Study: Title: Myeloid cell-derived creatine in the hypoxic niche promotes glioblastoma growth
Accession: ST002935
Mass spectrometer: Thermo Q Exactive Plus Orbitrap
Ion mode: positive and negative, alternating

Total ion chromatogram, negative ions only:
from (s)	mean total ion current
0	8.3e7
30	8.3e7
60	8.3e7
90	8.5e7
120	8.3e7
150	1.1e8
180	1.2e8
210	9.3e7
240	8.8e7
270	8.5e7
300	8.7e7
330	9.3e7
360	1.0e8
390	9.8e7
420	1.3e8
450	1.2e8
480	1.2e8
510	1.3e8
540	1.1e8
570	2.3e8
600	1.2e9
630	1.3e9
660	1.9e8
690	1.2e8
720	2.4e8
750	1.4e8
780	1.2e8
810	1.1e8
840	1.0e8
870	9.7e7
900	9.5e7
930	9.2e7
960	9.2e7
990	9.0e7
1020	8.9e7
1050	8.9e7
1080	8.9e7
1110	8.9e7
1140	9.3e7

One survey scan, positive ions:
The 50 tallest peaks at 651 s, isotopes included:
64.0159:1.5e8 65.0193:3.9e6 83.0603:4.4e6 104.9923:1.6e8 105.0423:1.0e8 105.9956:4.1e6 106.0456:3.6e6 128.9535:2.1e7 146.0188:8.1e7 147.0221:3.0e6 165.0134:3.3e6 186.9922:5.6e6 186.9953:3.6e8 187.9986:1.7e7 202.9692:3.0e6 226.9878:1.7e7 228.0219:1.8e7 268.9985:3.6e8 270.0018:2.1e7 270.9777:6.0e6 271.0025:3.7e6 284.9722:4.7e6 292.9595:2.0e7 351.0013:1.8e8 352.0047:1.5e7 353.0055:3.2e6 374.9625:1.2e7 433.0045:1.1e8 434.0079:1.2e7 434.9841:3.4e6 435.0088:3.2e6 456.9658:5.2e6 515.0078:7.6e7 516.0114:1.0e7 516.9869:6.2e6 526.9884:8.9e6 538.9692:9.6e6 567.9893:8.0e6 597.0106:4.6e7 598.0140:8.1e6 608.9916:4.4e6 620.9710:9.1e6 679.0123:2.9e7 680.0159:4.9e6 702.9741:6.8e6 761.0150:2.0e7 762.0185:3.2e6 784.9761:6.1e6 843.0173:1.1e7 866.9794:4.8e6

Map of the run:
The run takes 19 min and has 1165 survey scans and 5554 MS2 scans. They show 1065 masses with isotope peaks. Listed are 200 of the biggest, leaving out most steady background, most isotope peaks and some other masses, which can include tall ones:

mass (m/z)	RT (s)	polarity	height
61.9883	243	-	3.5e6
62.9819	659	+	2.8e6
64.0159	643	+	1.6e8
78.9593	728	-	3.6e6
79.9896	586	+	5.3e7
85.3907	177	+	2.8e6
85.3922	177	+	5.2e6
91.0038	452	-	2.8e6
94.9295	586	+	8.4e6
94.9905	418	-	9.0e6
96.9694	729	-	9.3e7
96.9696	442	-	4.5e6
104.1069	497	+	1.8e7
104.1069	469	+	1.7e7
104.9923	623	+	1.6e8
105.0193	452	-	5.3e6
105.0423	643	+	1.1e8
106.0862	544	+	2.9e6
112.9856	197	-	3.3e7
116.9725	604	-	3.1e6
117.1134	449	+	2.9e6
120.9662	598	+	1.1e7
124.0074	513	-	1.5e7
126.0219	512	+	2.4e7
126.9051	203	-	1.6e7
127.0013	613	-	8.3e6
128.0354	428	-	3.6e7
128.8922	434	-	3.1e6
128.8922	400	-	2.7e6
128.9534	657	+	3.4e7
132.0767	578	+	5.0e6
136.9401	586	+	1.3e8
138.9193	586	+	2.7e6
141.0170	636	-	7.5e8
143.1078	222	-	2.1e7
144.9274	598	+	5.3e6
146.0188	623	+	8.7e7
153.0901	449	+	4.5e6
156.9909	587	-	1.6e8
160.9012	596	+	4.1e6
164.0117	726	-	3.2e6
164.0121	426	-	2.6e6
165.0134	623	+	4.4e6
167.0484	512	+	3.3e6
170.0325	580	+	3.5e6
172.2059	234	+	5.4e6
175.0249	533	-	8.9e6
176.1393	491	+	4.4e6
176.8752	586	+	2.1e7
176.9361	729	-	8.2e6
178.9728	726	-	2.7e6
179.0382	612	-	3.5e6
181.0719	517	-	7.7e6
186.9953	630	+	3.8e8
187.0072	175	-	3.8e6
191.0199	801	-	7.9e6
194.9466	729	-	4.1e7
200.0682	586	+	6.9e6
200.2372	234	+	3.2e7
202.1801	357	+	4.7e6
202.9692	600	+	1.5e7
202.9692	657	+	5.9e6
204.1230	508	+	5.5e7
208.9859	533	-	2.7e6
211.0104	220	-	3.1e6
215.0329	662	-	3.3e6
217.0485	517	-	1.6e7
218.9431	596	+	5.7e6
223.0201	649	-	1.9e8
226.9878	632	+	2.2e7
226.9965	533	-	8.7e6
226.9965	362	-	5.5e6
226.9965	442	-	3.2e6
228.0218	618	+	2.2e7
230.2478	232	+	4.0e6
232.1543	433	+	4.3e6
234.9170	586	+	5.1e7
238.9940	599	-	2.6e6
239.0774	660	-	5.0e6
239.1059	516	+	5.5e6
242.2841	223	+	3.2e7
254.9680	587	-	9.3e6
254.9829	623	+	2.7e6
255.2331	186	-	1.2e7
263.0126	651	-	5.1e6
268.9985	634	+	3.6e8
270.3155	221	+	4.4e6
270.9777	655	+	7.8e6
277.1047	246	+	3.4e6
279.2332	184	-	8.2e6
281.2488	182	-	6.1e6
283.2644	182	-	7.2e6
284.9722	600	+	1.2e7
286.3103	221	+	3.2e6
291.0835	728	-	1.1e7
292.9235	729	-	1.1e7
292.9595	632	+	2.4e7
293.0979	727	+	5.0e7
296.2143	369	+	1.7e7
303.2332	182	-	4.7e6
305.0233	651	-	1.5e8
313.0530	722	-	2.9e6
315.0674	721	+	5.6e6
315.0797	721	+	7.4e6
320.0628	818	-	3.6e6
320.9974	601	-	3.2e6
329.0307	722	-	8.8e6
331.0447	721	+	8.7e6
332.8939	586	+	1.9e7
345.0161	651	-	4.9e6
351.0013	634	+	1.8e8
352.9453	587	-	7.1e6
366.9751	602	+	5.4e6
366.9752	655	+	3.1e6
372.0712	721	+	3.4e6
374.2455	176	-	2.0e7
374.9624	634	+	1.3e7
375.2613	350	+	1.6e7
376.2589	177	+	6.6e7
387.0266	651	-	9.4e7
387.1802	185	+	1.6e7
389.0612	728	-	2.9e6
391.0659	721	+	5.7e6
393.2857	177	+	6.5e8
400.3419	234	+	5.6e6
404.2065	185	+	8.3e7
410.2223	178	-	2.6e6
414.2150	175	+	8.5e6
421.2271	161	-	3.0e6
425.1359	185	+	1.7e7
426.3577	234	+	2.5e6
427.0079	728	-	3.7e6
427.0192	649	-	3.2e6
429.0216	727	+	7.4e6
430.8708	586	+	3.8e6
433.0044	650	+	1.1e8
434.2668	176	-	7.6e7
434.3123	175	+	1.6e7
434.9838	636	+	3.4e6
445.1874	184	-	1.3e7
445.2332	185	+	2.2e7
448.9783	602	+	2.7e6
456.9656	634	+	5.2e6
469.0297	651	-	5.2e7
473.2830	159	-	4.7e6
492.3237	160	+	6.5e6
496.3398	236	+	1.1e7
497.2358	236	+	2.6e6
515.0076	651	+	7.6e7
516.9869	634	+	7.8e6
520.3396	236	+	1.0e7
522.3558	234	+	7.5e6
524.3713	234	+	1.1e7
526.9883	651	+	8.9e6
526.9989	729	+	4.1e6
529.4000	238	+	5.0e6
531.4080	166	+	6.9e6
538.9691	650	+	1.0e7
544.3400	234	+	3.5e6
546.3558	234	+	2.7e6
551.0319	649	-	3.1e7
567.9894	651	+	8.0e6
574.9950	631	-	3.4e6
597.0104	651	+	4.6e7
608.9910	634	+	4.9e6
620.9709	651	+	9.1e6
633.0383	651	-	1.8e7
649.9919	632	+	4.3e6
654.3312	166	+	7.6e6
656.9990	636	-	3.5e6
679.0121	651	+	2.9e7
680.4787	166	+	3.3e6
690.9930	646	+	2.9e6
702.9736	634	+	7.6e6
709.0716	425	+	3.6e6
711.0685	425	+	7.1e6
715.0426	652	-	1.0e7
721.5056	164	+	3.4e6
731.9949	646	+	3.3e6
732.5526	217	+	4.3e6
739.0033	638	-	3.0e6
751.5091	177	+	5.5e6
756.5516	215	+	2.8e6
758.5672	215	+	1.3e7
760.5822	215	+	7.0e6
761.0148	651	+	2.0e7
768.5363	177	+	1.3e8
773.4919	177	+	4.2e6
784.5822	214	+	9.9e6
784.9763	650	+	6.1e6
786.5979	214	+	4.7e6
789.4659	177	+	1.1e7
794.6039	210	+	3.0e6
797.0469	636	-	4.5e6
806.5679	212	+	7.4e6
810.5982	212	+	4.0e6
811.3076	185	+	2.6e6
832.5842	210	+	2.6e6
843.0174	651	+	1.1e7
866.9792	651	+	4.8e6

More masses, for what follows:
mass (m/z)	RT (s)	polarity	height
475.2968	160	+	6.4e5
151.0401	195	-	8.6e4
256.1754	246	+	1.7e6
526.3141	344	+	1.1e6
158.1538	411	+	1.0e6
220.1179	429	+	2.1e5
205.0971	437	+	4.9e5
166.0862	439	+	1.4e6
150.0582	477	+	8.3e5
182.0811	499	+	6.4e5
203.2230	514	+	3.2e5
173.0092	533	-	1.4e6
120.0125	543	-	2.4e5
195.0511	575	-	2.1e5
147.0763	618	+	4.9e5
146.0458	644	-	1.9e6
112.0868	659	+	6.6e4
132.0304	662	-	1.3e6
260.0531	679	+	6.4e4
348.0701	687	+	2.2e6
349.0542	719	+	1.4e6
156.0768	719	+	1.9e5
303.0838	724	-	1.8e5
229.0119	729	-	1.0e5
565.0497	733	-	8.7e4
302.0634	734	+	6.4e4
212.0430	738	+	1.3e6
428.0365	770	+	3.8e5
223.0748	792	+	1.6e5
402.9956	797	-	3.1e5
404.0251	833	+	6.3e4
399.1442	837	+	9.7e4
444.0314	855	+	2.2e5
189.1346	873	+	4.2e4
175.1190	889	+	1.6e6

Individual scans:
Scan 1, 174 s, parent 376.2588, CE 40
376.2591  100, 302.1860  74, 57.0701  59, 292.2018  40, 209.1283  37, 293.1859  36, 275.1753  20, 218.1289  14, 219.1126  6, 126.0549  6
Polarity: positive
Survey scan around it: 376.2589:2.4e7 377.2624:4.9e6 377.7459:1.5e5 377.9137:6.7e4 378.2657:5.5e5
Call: [M+H]+ of C21H33N3O3, probably CC(C)(C)C(=O)Nc1cc(NC(=O)C(C)(C)C)cc(NC(=O)C(C)(C)C)c1. (p = 0.75).
Candidates for C21H33N3O3 [M+H]+, with the chance of each:
- CC(C)(C)C(=O)Nc1cc(NC(=O)C(C)(C)C)cc(NC(=O)C(C)(C)C)c1 0.75
- not listed 0.25
Fragment ions:
- 57.0701 C4H9+ (piece *C(C)(C)C)
- 126.0549 C6H8NO2+
- 209.1283 C11H17N2O2+ (loss of C10H17NO)
- 218.1289 C12H16N3O+ (loss of C9H18O2)
- 219.1126 C12H15N2O2+ (loss of C9H19NO)
- 275.1753 C16H23N2O2+ (piece *c1cc(NC(=O)C(C)(C)C)cc(NC(=O)C(C)(C)C)c1)
- 292.2018 C16H26N3O2+ (piece *Nc1cc(NC(=O)C(C)(C)C)cc(NC(=O)C(C)(C)C)c1)
- 293.1859 C16H25N2O3+ (loss of C5H9N)
- 302.1860 C17H24N3O2+ (loss of C4H10O)
- 376.2591 C21H34N3O3+ (precursor)

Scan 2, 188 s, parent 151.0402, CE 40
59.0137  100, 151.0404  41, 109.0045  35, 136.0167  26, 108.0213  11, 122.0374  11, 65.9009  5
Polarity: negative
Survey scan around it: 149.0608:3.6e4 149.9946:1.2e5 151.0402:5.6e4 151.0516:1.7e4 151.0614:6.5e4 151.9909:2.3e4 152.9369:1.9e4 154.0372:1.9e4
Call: [M-H]- of C8H8O3; a weak lead is Vanillin, COc1cc(C=O)ccc1O or something close to it. (p = 0.50) The spectrum may be mixed.
Candidates for C8H8O3 [M-H]-, with the chance of each:
- Vanillin, COc1cc(C=O)ccc1O 0.34
- 3,4-Methylenedioxyanisole, COc1ccc2c(c1)OCO2 0.11
- 3-Methoxytropolone, COc1ccccc(O)c1=O 0.10
- COc1c(C)c(O)cc2c1O2 0.07
- Ortho-Vanillin, COc1cccc(C=O)c1O 0.06
- not listed 0.32
Fragment ions:
- 59.0137 C2H3O2- (loss of C6H4O)
- 108.0213 C6H4O2-•
- 122.0374 C7H6O2-•
- 136.0167 C7H4O3-•
- 151.0404 C8H7O3- (precursor)

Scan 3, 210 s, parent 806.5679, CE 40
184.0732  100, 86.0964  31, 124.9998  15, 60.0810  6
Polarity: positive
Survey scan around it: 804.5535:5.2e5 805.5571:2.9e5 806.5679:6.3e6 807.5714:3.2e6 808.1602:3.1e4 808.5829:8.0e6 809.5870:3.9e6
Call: PC 38:6, C46H80NO8P, [M+H]+; phosphatidylcholine by its class-specific fragments. Sum composition; the individual chains are not resolved.
Fragment ions:
- 60.0810 C3H10N+
- 86.0964 C5H12N+
- 124.9998 C2H6O4P+
- 184.0732 C5H15NO4P+

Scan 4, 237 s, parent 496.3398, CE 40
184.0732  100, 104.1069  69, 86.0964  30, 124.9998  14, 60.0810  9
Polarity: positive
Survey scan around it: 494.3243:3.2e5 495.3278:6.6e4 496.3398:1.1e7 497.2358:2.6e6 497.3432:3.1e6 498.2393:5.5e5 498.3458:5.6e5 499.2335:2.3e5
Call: Lipid: LPC 16:0 (C24H50NO7P, [M+H]+). Branching and the place of the chain on the backbone are not determined.
Fragment ions:
- 60.0810 C3H10N+
- 86.0964 C5H12N+
- 104.1069 C5H14NO+
- 124.9998 C2H6O4P+
- 184.0732 C5H15NO4P+

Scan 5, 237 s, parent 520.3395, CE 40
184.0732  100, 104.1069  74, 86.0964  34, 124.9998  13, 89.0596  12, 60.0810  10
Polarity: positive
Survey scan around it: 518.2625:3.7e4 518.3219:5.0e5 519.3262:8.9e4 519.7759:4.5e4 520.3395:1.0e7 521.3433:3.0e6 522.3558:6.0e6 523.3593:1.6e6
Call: Fragments are those of a lysophosphatidylcholine. Mass fits LPC 18:2, C26H50NO7P, as [M+H]+.
Fragment ions:
- 60.0810 C3H10N+
- 86.0964 C5H12N+
- 104.1069 C5H14NO+
- 124.9998 C2H6O4P+
- 184.0732 C5H15NO4P+

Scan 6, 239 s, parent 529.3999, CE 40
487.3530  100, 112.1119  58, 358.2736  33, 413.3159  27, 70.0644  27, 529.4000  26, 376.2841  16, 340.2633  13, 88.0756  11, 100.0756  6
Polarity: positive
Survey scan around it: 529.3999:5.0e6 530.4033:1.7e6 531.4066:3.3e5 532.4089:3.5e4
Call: [M]+ of Rocuronium (C32H53N2O4); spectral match. C=CC[N+]1(C2CC3C4CCC5CC(O)C(N6CCOCC6)CC5(C)C4CCC3(C)C2OC(C)=O)CCCC1.
Fragment ions:
- 70.0644 C4H8N+ pyrrolinium (proline/pyrrolidine immonium)
- 88.0756 C4H10NO+ (piece *N1CCOCC1)
- 100.0756 C5H10NO+ methylene-morpholinium
- 112.1119 C7H14N+
- 340.2633 C23H34NO+ (loss of C9H19NO3)
- 358.2736 C23H36NO2+ (loss of C9H17NO2)
- 376.2841 C23H38NO3+ (loss of C9H15NO)
- 413.3159 C26H41N2O2+ (loss of C6H12O2)
- 487.3530 C29H47N2O4+ (loss of C3H6)
- 529.4000 C32H53N2O4+ (precursor)

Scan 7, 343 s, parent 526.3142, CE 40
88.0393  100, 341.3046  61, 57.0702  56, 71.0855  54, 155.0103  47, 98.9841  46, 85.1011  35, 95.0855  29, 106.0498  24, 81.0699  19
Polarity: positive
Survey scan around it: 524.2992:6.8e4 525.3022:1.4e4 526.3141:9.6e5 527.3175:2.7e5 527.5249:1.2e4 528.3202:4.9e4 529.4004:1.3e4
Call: Tentatively the lipid LPS 18:0 (C24H48NO9P, [M+H]+). (p = 0.69).
Fragment ions:
- 57.0702 C4H9+
- 71.0855 C5H11+
- 81.0699 C6H9+
- 85.1011 C6H13+
- 88.0393 C3H6NO2+
- 95.0855 C7H11+
- 98.9841 H4O4P+
- 106.0498 C3H8NO3+
- 155.0103 C3H8O5P+
- 341.3046 C21H41O3+ (loss of C3H8NO6P)

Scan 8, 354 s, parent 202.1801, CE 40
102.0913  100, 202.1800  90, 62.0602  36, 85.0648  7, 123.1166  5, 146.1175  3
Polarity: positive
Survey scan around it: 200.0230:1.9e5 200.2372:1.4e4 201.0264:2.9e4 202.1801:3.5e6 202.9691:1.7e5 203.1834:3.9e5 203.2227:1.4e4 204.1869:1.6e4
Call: [M+H]+ of 4-Hydroxy-1-(2-hydroxyethyl)-2,2,6,6-tetramethylpiperidine (C11H23NO2); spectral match. CC1(C)CC(O)CC(C)(C)N1CCO.
Fragment ions:
- 62.0602 C2H8NO+ (loss of C9H16O)
- 85.0648 C5H9O+ (loss of C6H15NO)
- 102.0913 C5H12NO+ (loss of C6H12O)
- 123.1166 C9H15+
- 146.1175 C7H16NO2+ (loss of C4H8)
- 202.1800 C11H24NO2+ (precursor)

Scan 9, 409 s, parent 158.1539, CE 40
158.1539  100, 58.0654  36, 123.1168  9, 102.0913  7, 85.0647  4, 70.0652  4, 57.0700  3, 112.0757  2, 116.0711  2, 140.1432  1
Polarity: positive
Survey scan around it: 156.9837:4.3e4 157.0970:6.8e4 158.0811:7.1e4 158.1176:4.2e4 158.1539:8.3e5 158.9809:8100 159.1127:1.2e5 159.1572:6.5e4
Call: [M+H]+ of C9H19NO; best candidate, uncertain: 2,2,6,6-Tetramethyl-4-piperidinol, CC1(C)CC(O)CC(C)(C)N1. (p = 0.59).
Candidates for C9H19NO [M+H]+, with the chance of each:
- 2,2,6,6-Tetramethyl-4-piperidinol, CC1(C)CC(O)CC(C)(C)N1 0.59
- not listed 0.41
Fragment ions:
- 57.0700 C4H9+ (loss of C5H11NO)
- 58.0654 C3H8N+ (loss of C6H12O)
- 70.0652 C4H8N+ (loss of C5H12O)
- 85.0647 C5H9O+ (loss of C4H11N)
- 102.0913 C5H12NO+ (loss of C4H8)
- 123.1168 C9H15+ (loss of H2O + NH3)
- 158.1539 C9H20NO+ (precursor)

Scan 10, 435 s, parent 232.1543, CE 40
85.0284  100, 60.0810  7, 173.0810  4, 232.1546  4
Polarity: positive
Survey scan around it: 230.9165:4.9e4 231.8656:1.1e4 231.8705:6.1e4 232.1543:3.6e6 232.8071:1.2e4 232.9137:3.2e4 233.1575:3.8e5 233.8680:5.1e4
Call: [M]+ of CAR 4:0, C11H22NO4; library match, given at the level the spectrum supports.
Fragment ions:
- 60.0810 C3H10N+ (loss of C8H12O4)
- 85.0284 C4H5O2+ (loss of C7H17NO2)
- 173.0810 C8H13O4+ (loss of C3H9N)
- 232.1546 C11H22NO4+ (precursor)

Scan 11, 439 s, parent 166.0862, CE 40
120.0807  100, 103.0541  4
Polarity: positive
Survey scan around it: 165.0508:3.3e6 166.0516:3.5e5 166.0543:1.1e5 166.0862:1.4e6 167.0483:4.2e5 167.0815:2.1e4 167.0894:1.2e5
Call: [M+H]+, C9H11NO2, C(N)(Cc1ccccc1)C(=O)O, Phenylalanine [level 2].
Fragment ions:
- 103.0541 C8H7+ (loss of CH5NO2)
- 120.0807 C8H10N+ (loss of CH2O2)

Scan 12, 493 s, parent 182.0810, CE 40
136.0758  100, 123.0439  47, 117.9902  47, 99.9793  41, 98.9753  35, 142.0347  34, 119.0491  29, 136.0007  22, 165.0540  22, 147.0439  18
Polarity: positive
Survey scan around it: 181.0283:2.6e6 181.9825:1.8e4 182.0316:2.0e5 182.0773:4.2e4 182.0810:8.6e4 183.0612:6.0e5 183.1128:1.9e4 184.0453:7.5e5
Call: [M+H]+ of C9H11NO3; best candidate, uncertain: Tyrosine, NC(Cc1ccc(O)cc1)C(=O)O. A better scan would help confirm this. (p = 0.54) The spectrum may be mixed.
Candidates for C9H11NO3 [M+H]+, with the chance of each:
- Tyrosine, NC(Cc1ccc(O)cc1)C(=O)O 0.54
- not listed 0.46
Fragment ions:
- 119.0491 C8H7O+ (loss of CH5NO2)
- 123.0439 C7H7O2+ (loss of C2H5NO)
- 136.0758 C8H10NO+ (loss of CH2O2)
- 147.0439 C9H7O2+ (loss of H2O + NH3)
- 165.0540 C9H9O3+ (loss of NH3)

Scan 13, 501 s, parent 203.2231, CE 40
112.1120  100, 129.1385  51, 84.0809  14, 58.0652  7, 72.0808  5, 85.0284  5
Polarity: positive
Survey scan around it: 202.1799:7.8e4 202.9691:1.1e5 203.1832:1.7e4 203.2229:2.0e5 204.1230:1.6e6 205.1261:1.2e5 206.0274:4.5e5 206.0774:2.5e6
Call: [M+H]+ of Spermine (C10H26N4); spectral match. NCCCNCCCCNCCCN.
Fragment ions:
- 58.0652 C3H8N+ (loss of C7H19N3)
- 72.0808 C4H10N+ (loss of C6H17N3)
- 84.0809 C5H10N+
- 129.1385 C7H17N2+ (piece *CCCCNCCCN)

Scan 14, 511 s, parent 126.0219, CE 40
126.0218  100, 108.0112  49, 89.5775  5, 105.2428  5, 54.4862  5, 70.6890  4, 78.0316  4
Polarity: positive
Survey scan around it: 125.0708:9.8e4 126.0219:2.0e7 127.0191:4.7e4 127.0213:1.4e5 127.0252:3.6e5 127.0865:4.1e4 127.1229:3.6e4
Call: [M+H]+ of C2H7NO3S; best candidate, uncertain: Taurine, NCCS(=O)(=O)O. Another ion of the same compound would help confirm this. (p = 0.69).
Fragment ions:
- 108.0112 C2H6NO2S+ (loss of H2O)
- 126.0218 C2H8NO3S+ (precursor)

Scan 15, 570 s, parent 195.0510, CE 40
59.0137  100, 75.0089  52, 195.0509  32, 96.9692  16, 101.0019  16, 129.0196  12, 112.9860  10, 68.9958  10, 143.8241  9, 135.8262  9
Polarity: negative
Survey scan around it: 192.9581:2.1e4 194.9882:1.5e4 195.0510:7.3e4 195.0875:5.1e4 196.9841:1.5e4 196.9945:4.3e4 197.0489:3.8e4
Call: [M-H]- of C6H12O7; a weak lead is Gluconic acid, O=C(O)C(O)C(O)C(O)C(O)CO or something close to it. (p = 0.56).
Candidates, with the chance of each:
- Gluconic acid, O=C(O)C(O)C(O)C(O)C(O)CO as [M-H]- 0.16
- 2,3-dihydroxypropyl ethaneperoxoate, CC(=O)OOCC(O)CO as [M+HCOO]- 0.15
- 1,3-dihydroxypropan-2-yl methyl carbonate, COC(=O)OC(CO)CO as [M+HCOO]- 0.05
- 3-hydroperoxy-6-(hydroxymethyl)oxane-2,4,5-triol, OCC1OC(O)C(OO)C(O)C1O as [M-H]- 0.04
- 6-(hydroxymethyl)oxane-2,3,3,4,5-pentol, OCC1OC(O)C(O)(O)C(O)C1O as [M-H]- 0.04
- not listed 0.56
Fragment ions:
- 59.0137 C2H3O2- (loss of C4H8O5)
- 75.0089 C2H3O3- (loss of C4H8O4)
- 129.0196 C5H5O4-
- 195.0509 C6H11O7- (precursor)

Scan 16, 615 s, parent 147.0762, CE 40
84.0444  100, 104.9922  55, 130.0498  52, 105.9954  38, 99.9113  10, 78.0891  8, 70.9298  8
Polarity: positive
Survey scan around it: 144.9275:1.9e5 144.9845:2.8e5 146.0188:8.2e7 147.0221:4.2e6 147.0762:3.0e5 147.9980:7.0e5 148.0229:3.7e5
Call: [M+H]+ of C5H10N2O3; best candidate, uncertain: Glutamine, NC(=O)CCC(N)C(=O)O. A better scan would help confirm this. (p = 0.63) The spectrum may be mixed.
Candidates for C5H10N2O3 [M+H]+, with the chance of each:
- Glutamine, NC(=O)CCC(N)C(=O)O 0.63
- not listed 0.37
Fragment ions:
- 84.0444 C4H6NO+ (loss of CH5NO2)
- 130.0498 C5H8NO3+ (loss of NH3)

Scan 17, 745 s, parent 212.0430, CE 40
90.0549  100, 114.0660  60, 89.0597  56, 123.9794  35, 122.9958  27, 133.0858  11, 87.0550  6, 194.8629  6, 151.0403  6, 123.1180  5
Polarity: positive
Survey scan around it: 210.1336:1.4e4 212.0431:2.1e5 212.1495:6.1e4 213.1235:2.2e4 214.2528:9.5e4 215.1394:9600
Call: Formula C4H10N3O5P, ion [M+H]+. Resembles Phosphocreatine (CN(CC(=O)O)C(=N)NP(=O)(O)O) but not peak for peak; possibly an isomer.
Fragment ions:
- 87.0550 C3H7N2O+ (loss of CH4NO4P)
- 90.0549 C3H8NO2+ (loss of CH3N2O3P)
- 114.0660 C4H8N3O+ (loss of H3PO4)
- 123.9794 CH3NO4P+ (loss of C3H8N2O)

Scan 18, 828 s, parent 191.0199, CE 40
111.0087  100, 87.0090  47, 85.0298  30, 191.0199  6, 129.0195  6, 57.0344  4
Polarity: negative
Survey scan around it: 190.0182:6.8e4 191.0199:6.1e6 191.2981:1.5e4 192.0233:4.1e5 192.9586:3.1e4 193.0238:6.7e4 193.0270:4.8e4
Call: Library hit: Citric acid; C6H8O7; [M-H]-; C(=O)(O)CC(O)(CC(=O)O)C(=O)O.
Fragment ions:
- 57.0344 C3H5O- (loss of C3H2O6)
- 85.0298 C4H5O2- (loss of C2H2O5)
- 87.0090 C3H3O3- (loss of C3H4O4)
- 111.0087 C5H3O3- (loss of CH4O4)
- 129.0195 C5H5O4- (loss of CH2O3)
- 191.0199 C6H7O7- (precursor)

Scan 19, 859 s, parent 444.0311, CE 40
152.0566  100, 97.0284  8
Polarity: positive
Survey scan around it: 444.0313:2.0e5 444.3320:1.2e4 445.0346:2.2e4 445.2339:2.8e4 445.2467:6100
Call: [M+H]+ of C10H15N5O11P2, probably Guanosine diphosphate, Nc1nc(=O)c2ncn(C3OC(COP(=O)(O)OP(=O)(O)O)C(O)C3O)c2[nH]1. (p = 0.74). Likely class: Purine nucleotides.
Candidates for C10H15N5O11P2 [M+H]+, with the chance of each:
- Guanosine diphosphate, Nc1nc(=O)c2ncn(C3OC(COP(=O)(O)OP(=O)(O)O)C(O)C3O)c2[nH]1 0.74
- not listed 0.26
Fragment ions:
- 97.0284 C5H5O2+
- 152.0566 C5H6N5O+ protonated guanine

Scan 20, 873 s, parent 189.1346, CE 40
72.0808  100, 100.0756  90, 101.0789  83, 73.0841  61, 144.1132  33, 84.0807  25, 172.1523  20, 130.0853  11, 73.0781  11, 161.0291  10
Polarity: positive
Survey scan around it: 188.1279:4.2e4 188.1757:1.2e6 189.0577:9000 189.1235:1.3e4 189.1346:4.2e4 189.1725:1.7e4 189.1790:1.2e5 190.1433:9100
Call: [M+H]+ of C7H16N4O2; a weak lead is Targinine, CNC(=N)NCCCC(N)C(=O)O or something close to it. (p = 0.50) The spectrum may be mixed.
Candidates for C7H16N4O2 [M+H]+, with the chance of each:
- Targinine, CNC(=N)NCCCC(N)C(=O)O 0.17
- (4-amino-4-carboxybutyl)-(diaminomethylidene)-methylazanium, C[N+](CCCC(N)C(=O)[O-])=C(N)N 0.03
- not listed 0.80
Fragment ions:
- 72.0808 C4H10N+ (loss of C3H7N3O2)
- 84.0807 C5H10N+ (loss of C2H7N3O2)
- 100.0756 C5H10NO+ (loss of C2H7N3O)
- 130.0853 C6H12NO2+ (loss of CH5N3)
- 144.1132 C6H14N3O+ (loss of CH3NO)

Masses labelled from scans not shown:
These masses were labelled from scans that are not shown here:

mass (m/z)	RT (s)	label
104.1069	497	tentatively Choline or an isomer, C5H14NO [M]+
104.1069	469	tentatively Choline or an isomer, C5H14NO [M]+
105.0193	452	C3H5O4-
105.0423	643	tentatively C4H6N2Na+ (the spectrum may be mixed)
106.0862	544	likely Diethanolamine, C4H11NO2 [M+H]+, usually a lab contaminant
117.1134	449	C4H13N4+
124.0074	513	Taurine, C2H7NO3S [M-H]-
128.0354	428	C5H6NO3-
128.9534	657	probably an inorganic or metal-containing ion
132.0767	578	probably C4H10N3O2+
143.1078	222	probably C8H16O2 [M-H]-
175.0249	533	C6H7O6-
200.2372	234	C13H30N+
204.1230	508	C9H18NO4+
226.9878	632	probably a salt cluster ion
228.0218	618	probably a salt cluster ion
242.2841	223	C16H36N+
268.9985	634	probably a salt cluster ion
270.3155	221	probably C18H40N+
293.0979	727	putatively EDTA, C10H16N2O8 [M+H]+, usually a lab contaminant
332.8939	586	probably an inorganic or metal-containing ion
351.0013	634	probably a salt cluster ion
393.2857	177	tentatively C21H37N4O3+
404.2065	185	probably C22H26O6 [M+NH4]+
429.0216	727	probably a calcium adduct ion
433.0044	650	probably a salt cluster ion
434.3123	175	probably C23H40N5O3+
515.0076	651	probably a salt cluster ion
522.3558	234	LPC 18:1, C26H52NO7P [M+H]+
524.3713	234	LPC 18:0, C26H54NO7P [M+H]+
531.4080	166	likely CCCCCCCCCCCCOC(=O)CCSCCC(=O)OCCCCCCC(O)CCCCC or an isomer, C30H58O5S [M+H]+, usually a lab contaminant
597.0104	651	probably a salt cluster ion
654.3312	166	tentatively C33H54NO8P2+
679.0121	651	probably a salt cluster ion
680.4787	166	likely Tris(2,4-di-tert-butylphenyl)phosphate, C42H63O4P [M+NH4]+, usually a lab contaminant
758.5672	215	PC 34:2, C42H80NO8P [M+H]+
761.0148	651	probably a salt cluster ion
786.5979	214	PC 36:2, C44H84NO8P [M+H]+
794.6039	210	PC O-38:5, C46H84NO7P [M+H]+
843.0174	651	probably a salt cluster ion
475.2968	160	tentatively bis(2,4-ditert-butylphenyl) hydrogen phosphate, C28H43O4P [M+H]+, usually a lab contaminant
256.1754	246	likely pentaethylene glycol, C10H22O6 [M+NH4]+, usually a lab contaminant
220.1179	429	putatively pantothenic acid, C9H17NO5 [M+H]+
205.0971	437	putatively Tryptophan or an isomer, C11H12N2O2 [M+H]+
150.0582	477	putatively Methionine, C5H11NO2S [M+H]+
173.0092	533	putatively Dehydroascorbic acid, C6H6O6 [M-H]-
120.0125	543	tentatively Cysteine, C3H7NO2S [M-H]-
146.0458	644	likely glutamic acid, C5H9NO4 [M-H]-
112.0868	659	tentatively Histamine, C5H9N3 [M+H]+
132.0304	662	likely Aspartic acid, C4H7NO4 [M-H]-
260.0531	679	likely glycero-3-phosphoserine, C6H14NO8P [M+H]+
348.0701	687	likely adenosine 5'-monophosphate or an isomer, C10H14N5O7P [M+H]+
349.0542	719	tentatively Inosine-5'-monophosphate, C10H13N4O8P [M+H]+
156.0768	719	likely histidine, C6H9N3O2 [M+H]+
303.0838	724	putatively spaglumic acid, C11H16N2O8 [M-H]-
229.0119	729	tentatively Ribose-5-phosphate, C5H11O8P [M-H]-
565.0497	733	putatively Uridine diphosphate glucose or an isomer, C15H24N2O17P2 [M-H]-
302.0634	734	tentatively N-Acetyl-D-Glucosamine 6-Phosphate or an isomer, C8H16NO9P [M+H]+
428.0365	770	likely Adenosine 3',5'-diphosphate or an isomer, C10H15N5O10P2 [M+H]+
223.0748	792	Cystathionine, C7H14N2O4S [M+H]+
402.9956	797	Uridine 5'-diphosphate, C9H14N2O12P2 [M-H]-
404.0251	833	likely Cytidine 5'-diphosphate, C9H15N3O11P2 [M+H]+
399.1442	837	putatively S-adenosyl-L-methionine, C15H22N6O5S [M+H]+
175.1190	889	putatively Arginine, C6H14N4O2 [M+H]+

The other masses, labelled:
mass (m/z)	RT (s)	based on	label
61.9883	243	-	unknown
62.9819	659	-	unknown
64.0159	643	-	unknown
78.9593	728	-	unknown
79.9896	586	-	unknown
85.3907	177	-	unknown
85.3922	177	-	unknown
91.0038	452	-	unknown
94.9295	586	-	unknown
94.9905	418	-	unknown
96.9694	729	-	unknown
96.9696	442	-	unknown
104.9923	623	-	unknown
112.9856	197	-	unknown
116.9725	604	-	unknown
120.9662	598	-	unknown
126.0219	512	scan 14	tentatively Taurine, C2H7NO3S [M+H]+
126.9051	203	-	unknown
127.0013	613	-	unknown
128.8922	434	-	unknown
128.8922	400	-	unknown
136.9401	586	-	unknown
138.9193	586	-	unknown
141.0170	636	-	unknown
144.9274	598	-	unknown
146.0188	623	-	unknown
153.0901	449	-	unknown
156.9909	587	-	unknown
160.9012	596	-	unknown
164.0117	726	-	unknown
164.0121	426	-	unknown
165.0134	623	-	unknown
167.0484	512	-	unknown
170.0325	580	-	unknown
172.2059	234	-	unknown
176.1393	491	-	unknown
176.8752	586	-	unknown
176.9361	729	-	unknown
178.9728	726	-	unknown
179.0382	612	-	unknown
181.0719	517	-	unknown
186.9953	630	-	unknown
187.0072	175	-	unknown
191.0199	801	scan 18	putatively Citric acid, C6H8O7 [M-H]-
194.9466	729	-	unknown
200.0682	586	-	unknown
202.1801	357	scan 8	putatively 4-Hydroxy-1-(2-hydroxyethyl)-2,2,6,6-tetramethylpiperidine, C11H23NO2 [M+H]+, usually a lab contaminant
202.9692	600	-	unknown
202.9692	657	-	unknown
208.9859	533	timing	probably [M+Cl]- of the molecule that gives 173.0092 (putatively Dehydroascorbic acid)
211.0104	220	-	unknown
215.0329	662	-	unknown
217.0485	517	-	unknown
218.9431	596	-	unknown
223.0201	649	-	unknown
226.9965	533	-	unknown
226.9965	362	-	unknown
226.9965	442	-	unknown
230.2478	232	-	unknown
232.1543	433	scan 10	putatively CAR 4:0, C11H22NO4 [M]+
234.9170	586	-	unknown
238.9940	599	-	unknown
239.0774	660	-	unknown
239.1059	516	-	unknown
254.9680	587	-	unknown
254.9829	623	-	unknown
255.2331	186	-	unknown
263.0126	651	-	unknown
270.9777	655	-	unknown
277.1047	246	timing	probably [M+K]+ of the molecule that gives 256.1754 (likely pentaethylene glycol), usually a lab contaminant
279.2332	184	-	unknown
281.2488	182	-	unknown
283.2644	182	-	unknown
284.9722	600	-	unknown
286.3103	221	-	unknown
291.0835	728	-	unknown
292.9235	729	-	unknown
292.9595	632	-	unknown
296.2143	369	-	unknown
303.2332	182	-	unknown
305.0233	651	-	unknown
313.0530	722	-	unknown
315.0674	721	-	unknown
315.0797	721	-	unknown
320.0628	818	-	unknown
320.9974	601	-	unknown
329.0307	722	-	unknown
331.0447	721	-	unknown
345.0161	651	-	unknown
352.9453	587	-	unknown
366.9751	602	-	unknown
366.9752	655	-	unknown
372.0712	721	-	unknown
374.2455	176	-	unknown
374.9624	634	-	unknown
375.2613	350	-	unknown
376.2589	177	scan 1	likely CC(C)(C)C(=O)Nc1cc(NC(=O)C(C)(C)C)cc(NC(=O)C(C)(C)C)c1, C21H33N3O3 [M+H]+, usually a lab contaminant
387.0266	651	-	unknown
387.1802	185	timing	probably [M+H]+ of the molecule that gives 404.2065 (C22H26O6)
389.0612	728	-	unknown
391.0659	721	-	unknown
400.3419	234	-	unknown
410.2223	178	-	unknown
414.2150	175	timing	probably [M+K]+ of the molecule that gives 376.2589 (C21H33N3O3), usually a lab contaminant
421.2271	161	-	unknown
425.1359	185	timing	probably [M+K]+ of the molecule that gives 404.2065 (C22H26O6)
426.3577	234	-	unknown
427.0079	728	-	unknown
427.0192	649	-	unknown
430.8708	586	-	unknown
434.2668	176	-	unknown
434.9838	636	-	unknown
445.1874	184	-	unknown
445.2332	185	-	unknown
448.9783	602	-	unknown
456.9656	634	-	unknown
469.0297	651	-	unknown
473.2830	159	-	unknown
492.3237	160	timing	probably [M+NH4]+ of the molecule that gives 475.2968 (C28H43O4P), usually a lab contaminant
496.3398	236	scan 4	LPC 16:0, C24H50NO7P [M+H]+
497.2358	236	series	likely a PEG-type polymer or detergent, one of a series with steps of C2H4O
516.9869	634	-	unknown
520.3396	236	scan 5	LPC 18:2, C26H50NO7P [M+H]+
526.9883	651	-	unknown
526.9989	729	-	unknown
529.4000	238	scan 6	putatively Rocuronium, C32H53N2O4 [M]+
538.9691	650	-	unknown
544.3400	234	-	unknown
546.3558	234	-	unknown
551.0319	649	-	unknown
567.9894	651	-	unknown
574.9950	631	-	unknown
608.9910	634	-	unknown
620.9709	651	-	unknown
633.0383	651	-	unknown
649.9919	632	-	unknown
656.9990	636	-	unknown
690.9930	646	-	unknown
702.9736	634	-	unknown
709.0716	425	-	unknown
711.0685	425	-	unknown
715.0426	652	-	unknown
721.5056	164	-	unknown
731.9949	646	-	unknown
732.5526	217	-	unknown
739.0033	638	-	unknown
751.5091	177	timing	probably [2M+H]+ of the molecule that gives 376.2589 (C21H33N3O3), usually a lab contaminant
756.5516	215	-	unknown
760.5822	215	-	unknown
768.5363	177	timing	probably [2M+NH4]+ of the molecule that gives 376.2589 (C21H33N3O3), usually a lab contaminant
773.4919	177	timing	probably [2M+Na]+ of the molecule that gives 376.2589 (C21H33N3O3), usually a lab contaminant
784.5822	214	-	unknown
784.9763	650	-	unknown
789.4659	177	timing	probably [2M+K]+ of the molecule that gives 376.2589 (C21H33N3O3), usually a lab contaminant
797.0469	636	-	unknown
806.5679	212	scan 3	PC 38:6, C46H80NO8P [M+H]+
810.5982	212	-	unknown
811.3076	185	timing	probably [2M+K]+ of the molecule that gives 404.2065 (C22H26O6)
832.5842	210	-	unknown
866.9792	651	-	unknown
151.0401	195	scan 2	tentatively Vanillin or an isomer, C8H8O3 [M-H]- (the spectrum may be mixed)
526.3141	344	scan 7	tentatively LPS 18:0, C24H48NO9P [M+H]+
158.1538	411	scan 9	tentatively 2,2,6,6-Tetramethyl-4-piperidinol, C9H19NO [M+H]+, usually a lab contaminant
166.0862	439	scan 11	putatively Phenylalanine, C9H11NO2 [M+H]+
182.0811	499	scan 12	tentatively Tyrosine, C9H11NO3 [M+H]+ (the spectrum may be mixed)
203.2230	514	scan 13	putatively Spermine, C10H26N4 [M+H]+
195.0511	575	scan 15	tentatively Gluconic acid or an isomer, C6H12O7 [M-H]-
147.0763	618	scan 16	tentatively Glutamine, C5H10N2O3 [M+H]+ (the spectrum may be mixed)
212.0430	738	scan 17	tentatively Phosphocreatine or an isomer, C4H10N3O5P [M+H]+
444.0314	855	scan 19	likely Guanosine diphosphate, C10H15N5O11P2 [M+H]+
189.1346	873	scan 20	tentatively Targinine or an isomer, C7H16N4O2 [M+H]+ (the spectrum may be mixed)

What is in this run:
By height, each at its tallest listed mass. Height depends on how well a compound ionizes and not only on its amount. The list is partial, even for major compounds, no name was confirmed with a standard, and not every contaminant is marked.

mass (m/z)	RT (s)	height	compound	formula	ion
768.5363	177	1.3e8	likely CC(C)(C)C(=O)Nc1cc(NC(=O)C(C)(C)C)cc(NC(=O)C(C)(C)C)c1, usually a lab contaminant	C21H33N3O3	probably [2M+NH4]+
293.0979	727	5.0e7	putatively EDTA, usually a lab contaminant	C10H16N2O8	[M+H]+
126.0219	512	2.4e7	tentatively Taurine	C2H7NO3S	[M+H]+
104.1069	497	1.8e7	tentatively Choline or an isomer	C5H14NO	[M]+
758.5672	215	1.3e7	PC 34:2	C42H80NO8P	[M+H]+
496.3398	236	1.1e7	LPC 16:0	C24H50NO7P	[M+H]+
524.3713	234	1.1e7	LPC 18:0	C26H54NO7P	[M+H]+
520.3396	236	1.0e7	LPC 18:2	C26H50NO7P	[M+H]+
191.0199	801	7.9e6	putatively Citric acid	C6H8O7	[M-H]-
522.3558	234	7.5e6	LPC 18:1	C26H52NO7P	[M+H]+
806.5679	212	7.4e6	PC 38:6	C46H80NO8P	[M+H]+
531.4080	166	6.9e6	likely CCCCCCCCCCCCOC(=O)CCSCCC(=O)OCCCCCCC(O)CCCCC or an isomer, usually a lab contaminant	C30H58O5S	[M+H]+
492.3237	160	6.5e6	tentatively bis(2,4-ditert-butylphenyl) hydrogen phosphate, usually a lab contaminant	C28H43O4P	probably [M+NH4]+
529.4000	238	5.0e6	putatively Rocuronium	C32H53N2O4	[M]+
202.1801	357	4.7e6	putatively 4-Hydroxy-1-(2-hydroxyethyl)-2,2,6,6-tetramethylpiperidine, usually a lab contaminant	C11H23NO2	[M+H]+
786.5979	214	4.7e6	PC 36:2	C44H84NO8P	[M+H]+
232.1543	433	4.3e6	putatively CAR 4:0	C11H22NO4	[M]+
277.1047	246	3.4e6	likely pentaethylene glycol, usually a lab contaminant	C10H22O6	probably [M+K]+
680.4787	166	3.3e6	likely Tris(2,4-di-tert-butylphenyl)phosphate, usually a lab contaminant	C42H63O4P	[M+NH4]+
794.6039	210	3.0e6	PC O-38:5	C46H84NO7P	[M+H]+
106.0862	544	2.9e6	likely Diethanolamine, usually a lab contaminant	C4H11NO2	[M+H]+
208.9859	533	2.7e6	putatively Dehydroascorbic acid	C6H6O6	probably [M+Cl]-
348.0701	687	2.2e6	likely adenosine 5'-monophosphate or an isomer	C10H14N5O7P	[M+H]+
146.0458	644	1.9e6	likely glutamic acid	C5H9NO4	[M-H]-
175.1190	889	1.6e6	putatively Arginine	C6H14N4O2	[M+H]+
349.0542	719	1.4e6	tentatively Inosine-5'-monophosphate	C10H13N4O8P	[M+H]+
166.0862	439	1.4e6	putatively Phenylalanine	C9H11NO2	[M+H]+
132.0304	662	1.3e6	likely Aspartic acid	C4H7NO4	[M-H]-
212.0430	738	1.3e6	tentatively Phosphocreatine or an isomer	C4H10N3O5P	[M+H]+
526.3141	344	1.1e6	tentatively LPS 18:0	C24H48NO9P	[M+H]+
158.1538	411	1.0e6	tentatively 2,2,6,6-Tetramethyl-4-piperidinol, usually a lab contaminant	C9H19NO	[M+H]+
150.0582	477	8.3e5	putatively Methionine	C5H11NO2S	[M+H]+
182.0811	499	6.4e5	tentatively Tyrosine (the spectrum may be mixed)	C9H11NO3	[M+H]+
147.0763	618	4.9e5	tentatively Glutamine (the spectrum may be mixed)	C5H10N2O3	[M+H]+
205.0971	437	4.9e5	putatively Tryptophan or an isomer	C11H12N2O2	[M+H]+
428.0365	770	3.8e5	likely Adenosine 3',5'-diphosphate or an isomer	C10H15N5O10P2	[M+H]+
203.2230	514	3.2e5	putatively Spermine	C10H26N4	[M+H]+
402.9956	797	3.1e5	Uridine 5'-diphosphate	C9H14N2O12P2	[M-H]-
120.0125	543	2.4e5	tentatively Cysteine	C3H7NO2S	[M-H]-
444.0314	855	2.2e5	likely Guanosine diphosphate	C10H15N5O11P2	[M+H]+
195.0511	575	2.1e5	tentatively Gluconic acid or an isomer	C6H12O7	[M-H]-
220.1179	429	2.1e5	putatively pantothenic acid	C9H17NO5	[M+H]+
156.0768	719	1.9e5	likely histidine	C6H9N3O2	[M+H]+
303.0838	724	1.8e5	putatively spaglumic acid	C11H16N2O8	[M-H]-
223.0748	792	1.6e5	Cystathionine	C7H14N2O4S	[M+H]+
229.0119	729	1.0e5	tentatively Ribose-5-phosphate	C5H11O8P	[M-H]-
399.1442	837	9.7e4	putatively S-adenosyl-L-methionine	C15H22N6O5S	[M+H]+
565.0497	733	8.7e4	putatively Uridine diphosphate glucose or an isomer	C15H24N2O17P2	[M-H]-
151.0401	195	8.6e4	tentatively Vanillin or an isomer (the spectrum may be mixed)	C8H8O3	[M-H]-
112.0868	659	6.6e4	tentatively Histamine	C5H9N3	[M+H]+
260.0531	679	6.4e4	likely glycero-3-phosphoserine	C6H14NO8P	[M+H]+
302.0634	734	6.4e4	tentatively N-Acetyl-D-Glucosamine 6-Phosphate or an isomer	C8H16NO9P	[M+H]+
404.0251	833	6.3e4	likely Cytidine 5'-diphosphate	C9H15N3O11P2	[M+H]+
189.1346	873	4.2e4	tentatively Targinine or an isomer (the spectrum may be mixed)	C7H16N4O2	[M+H]+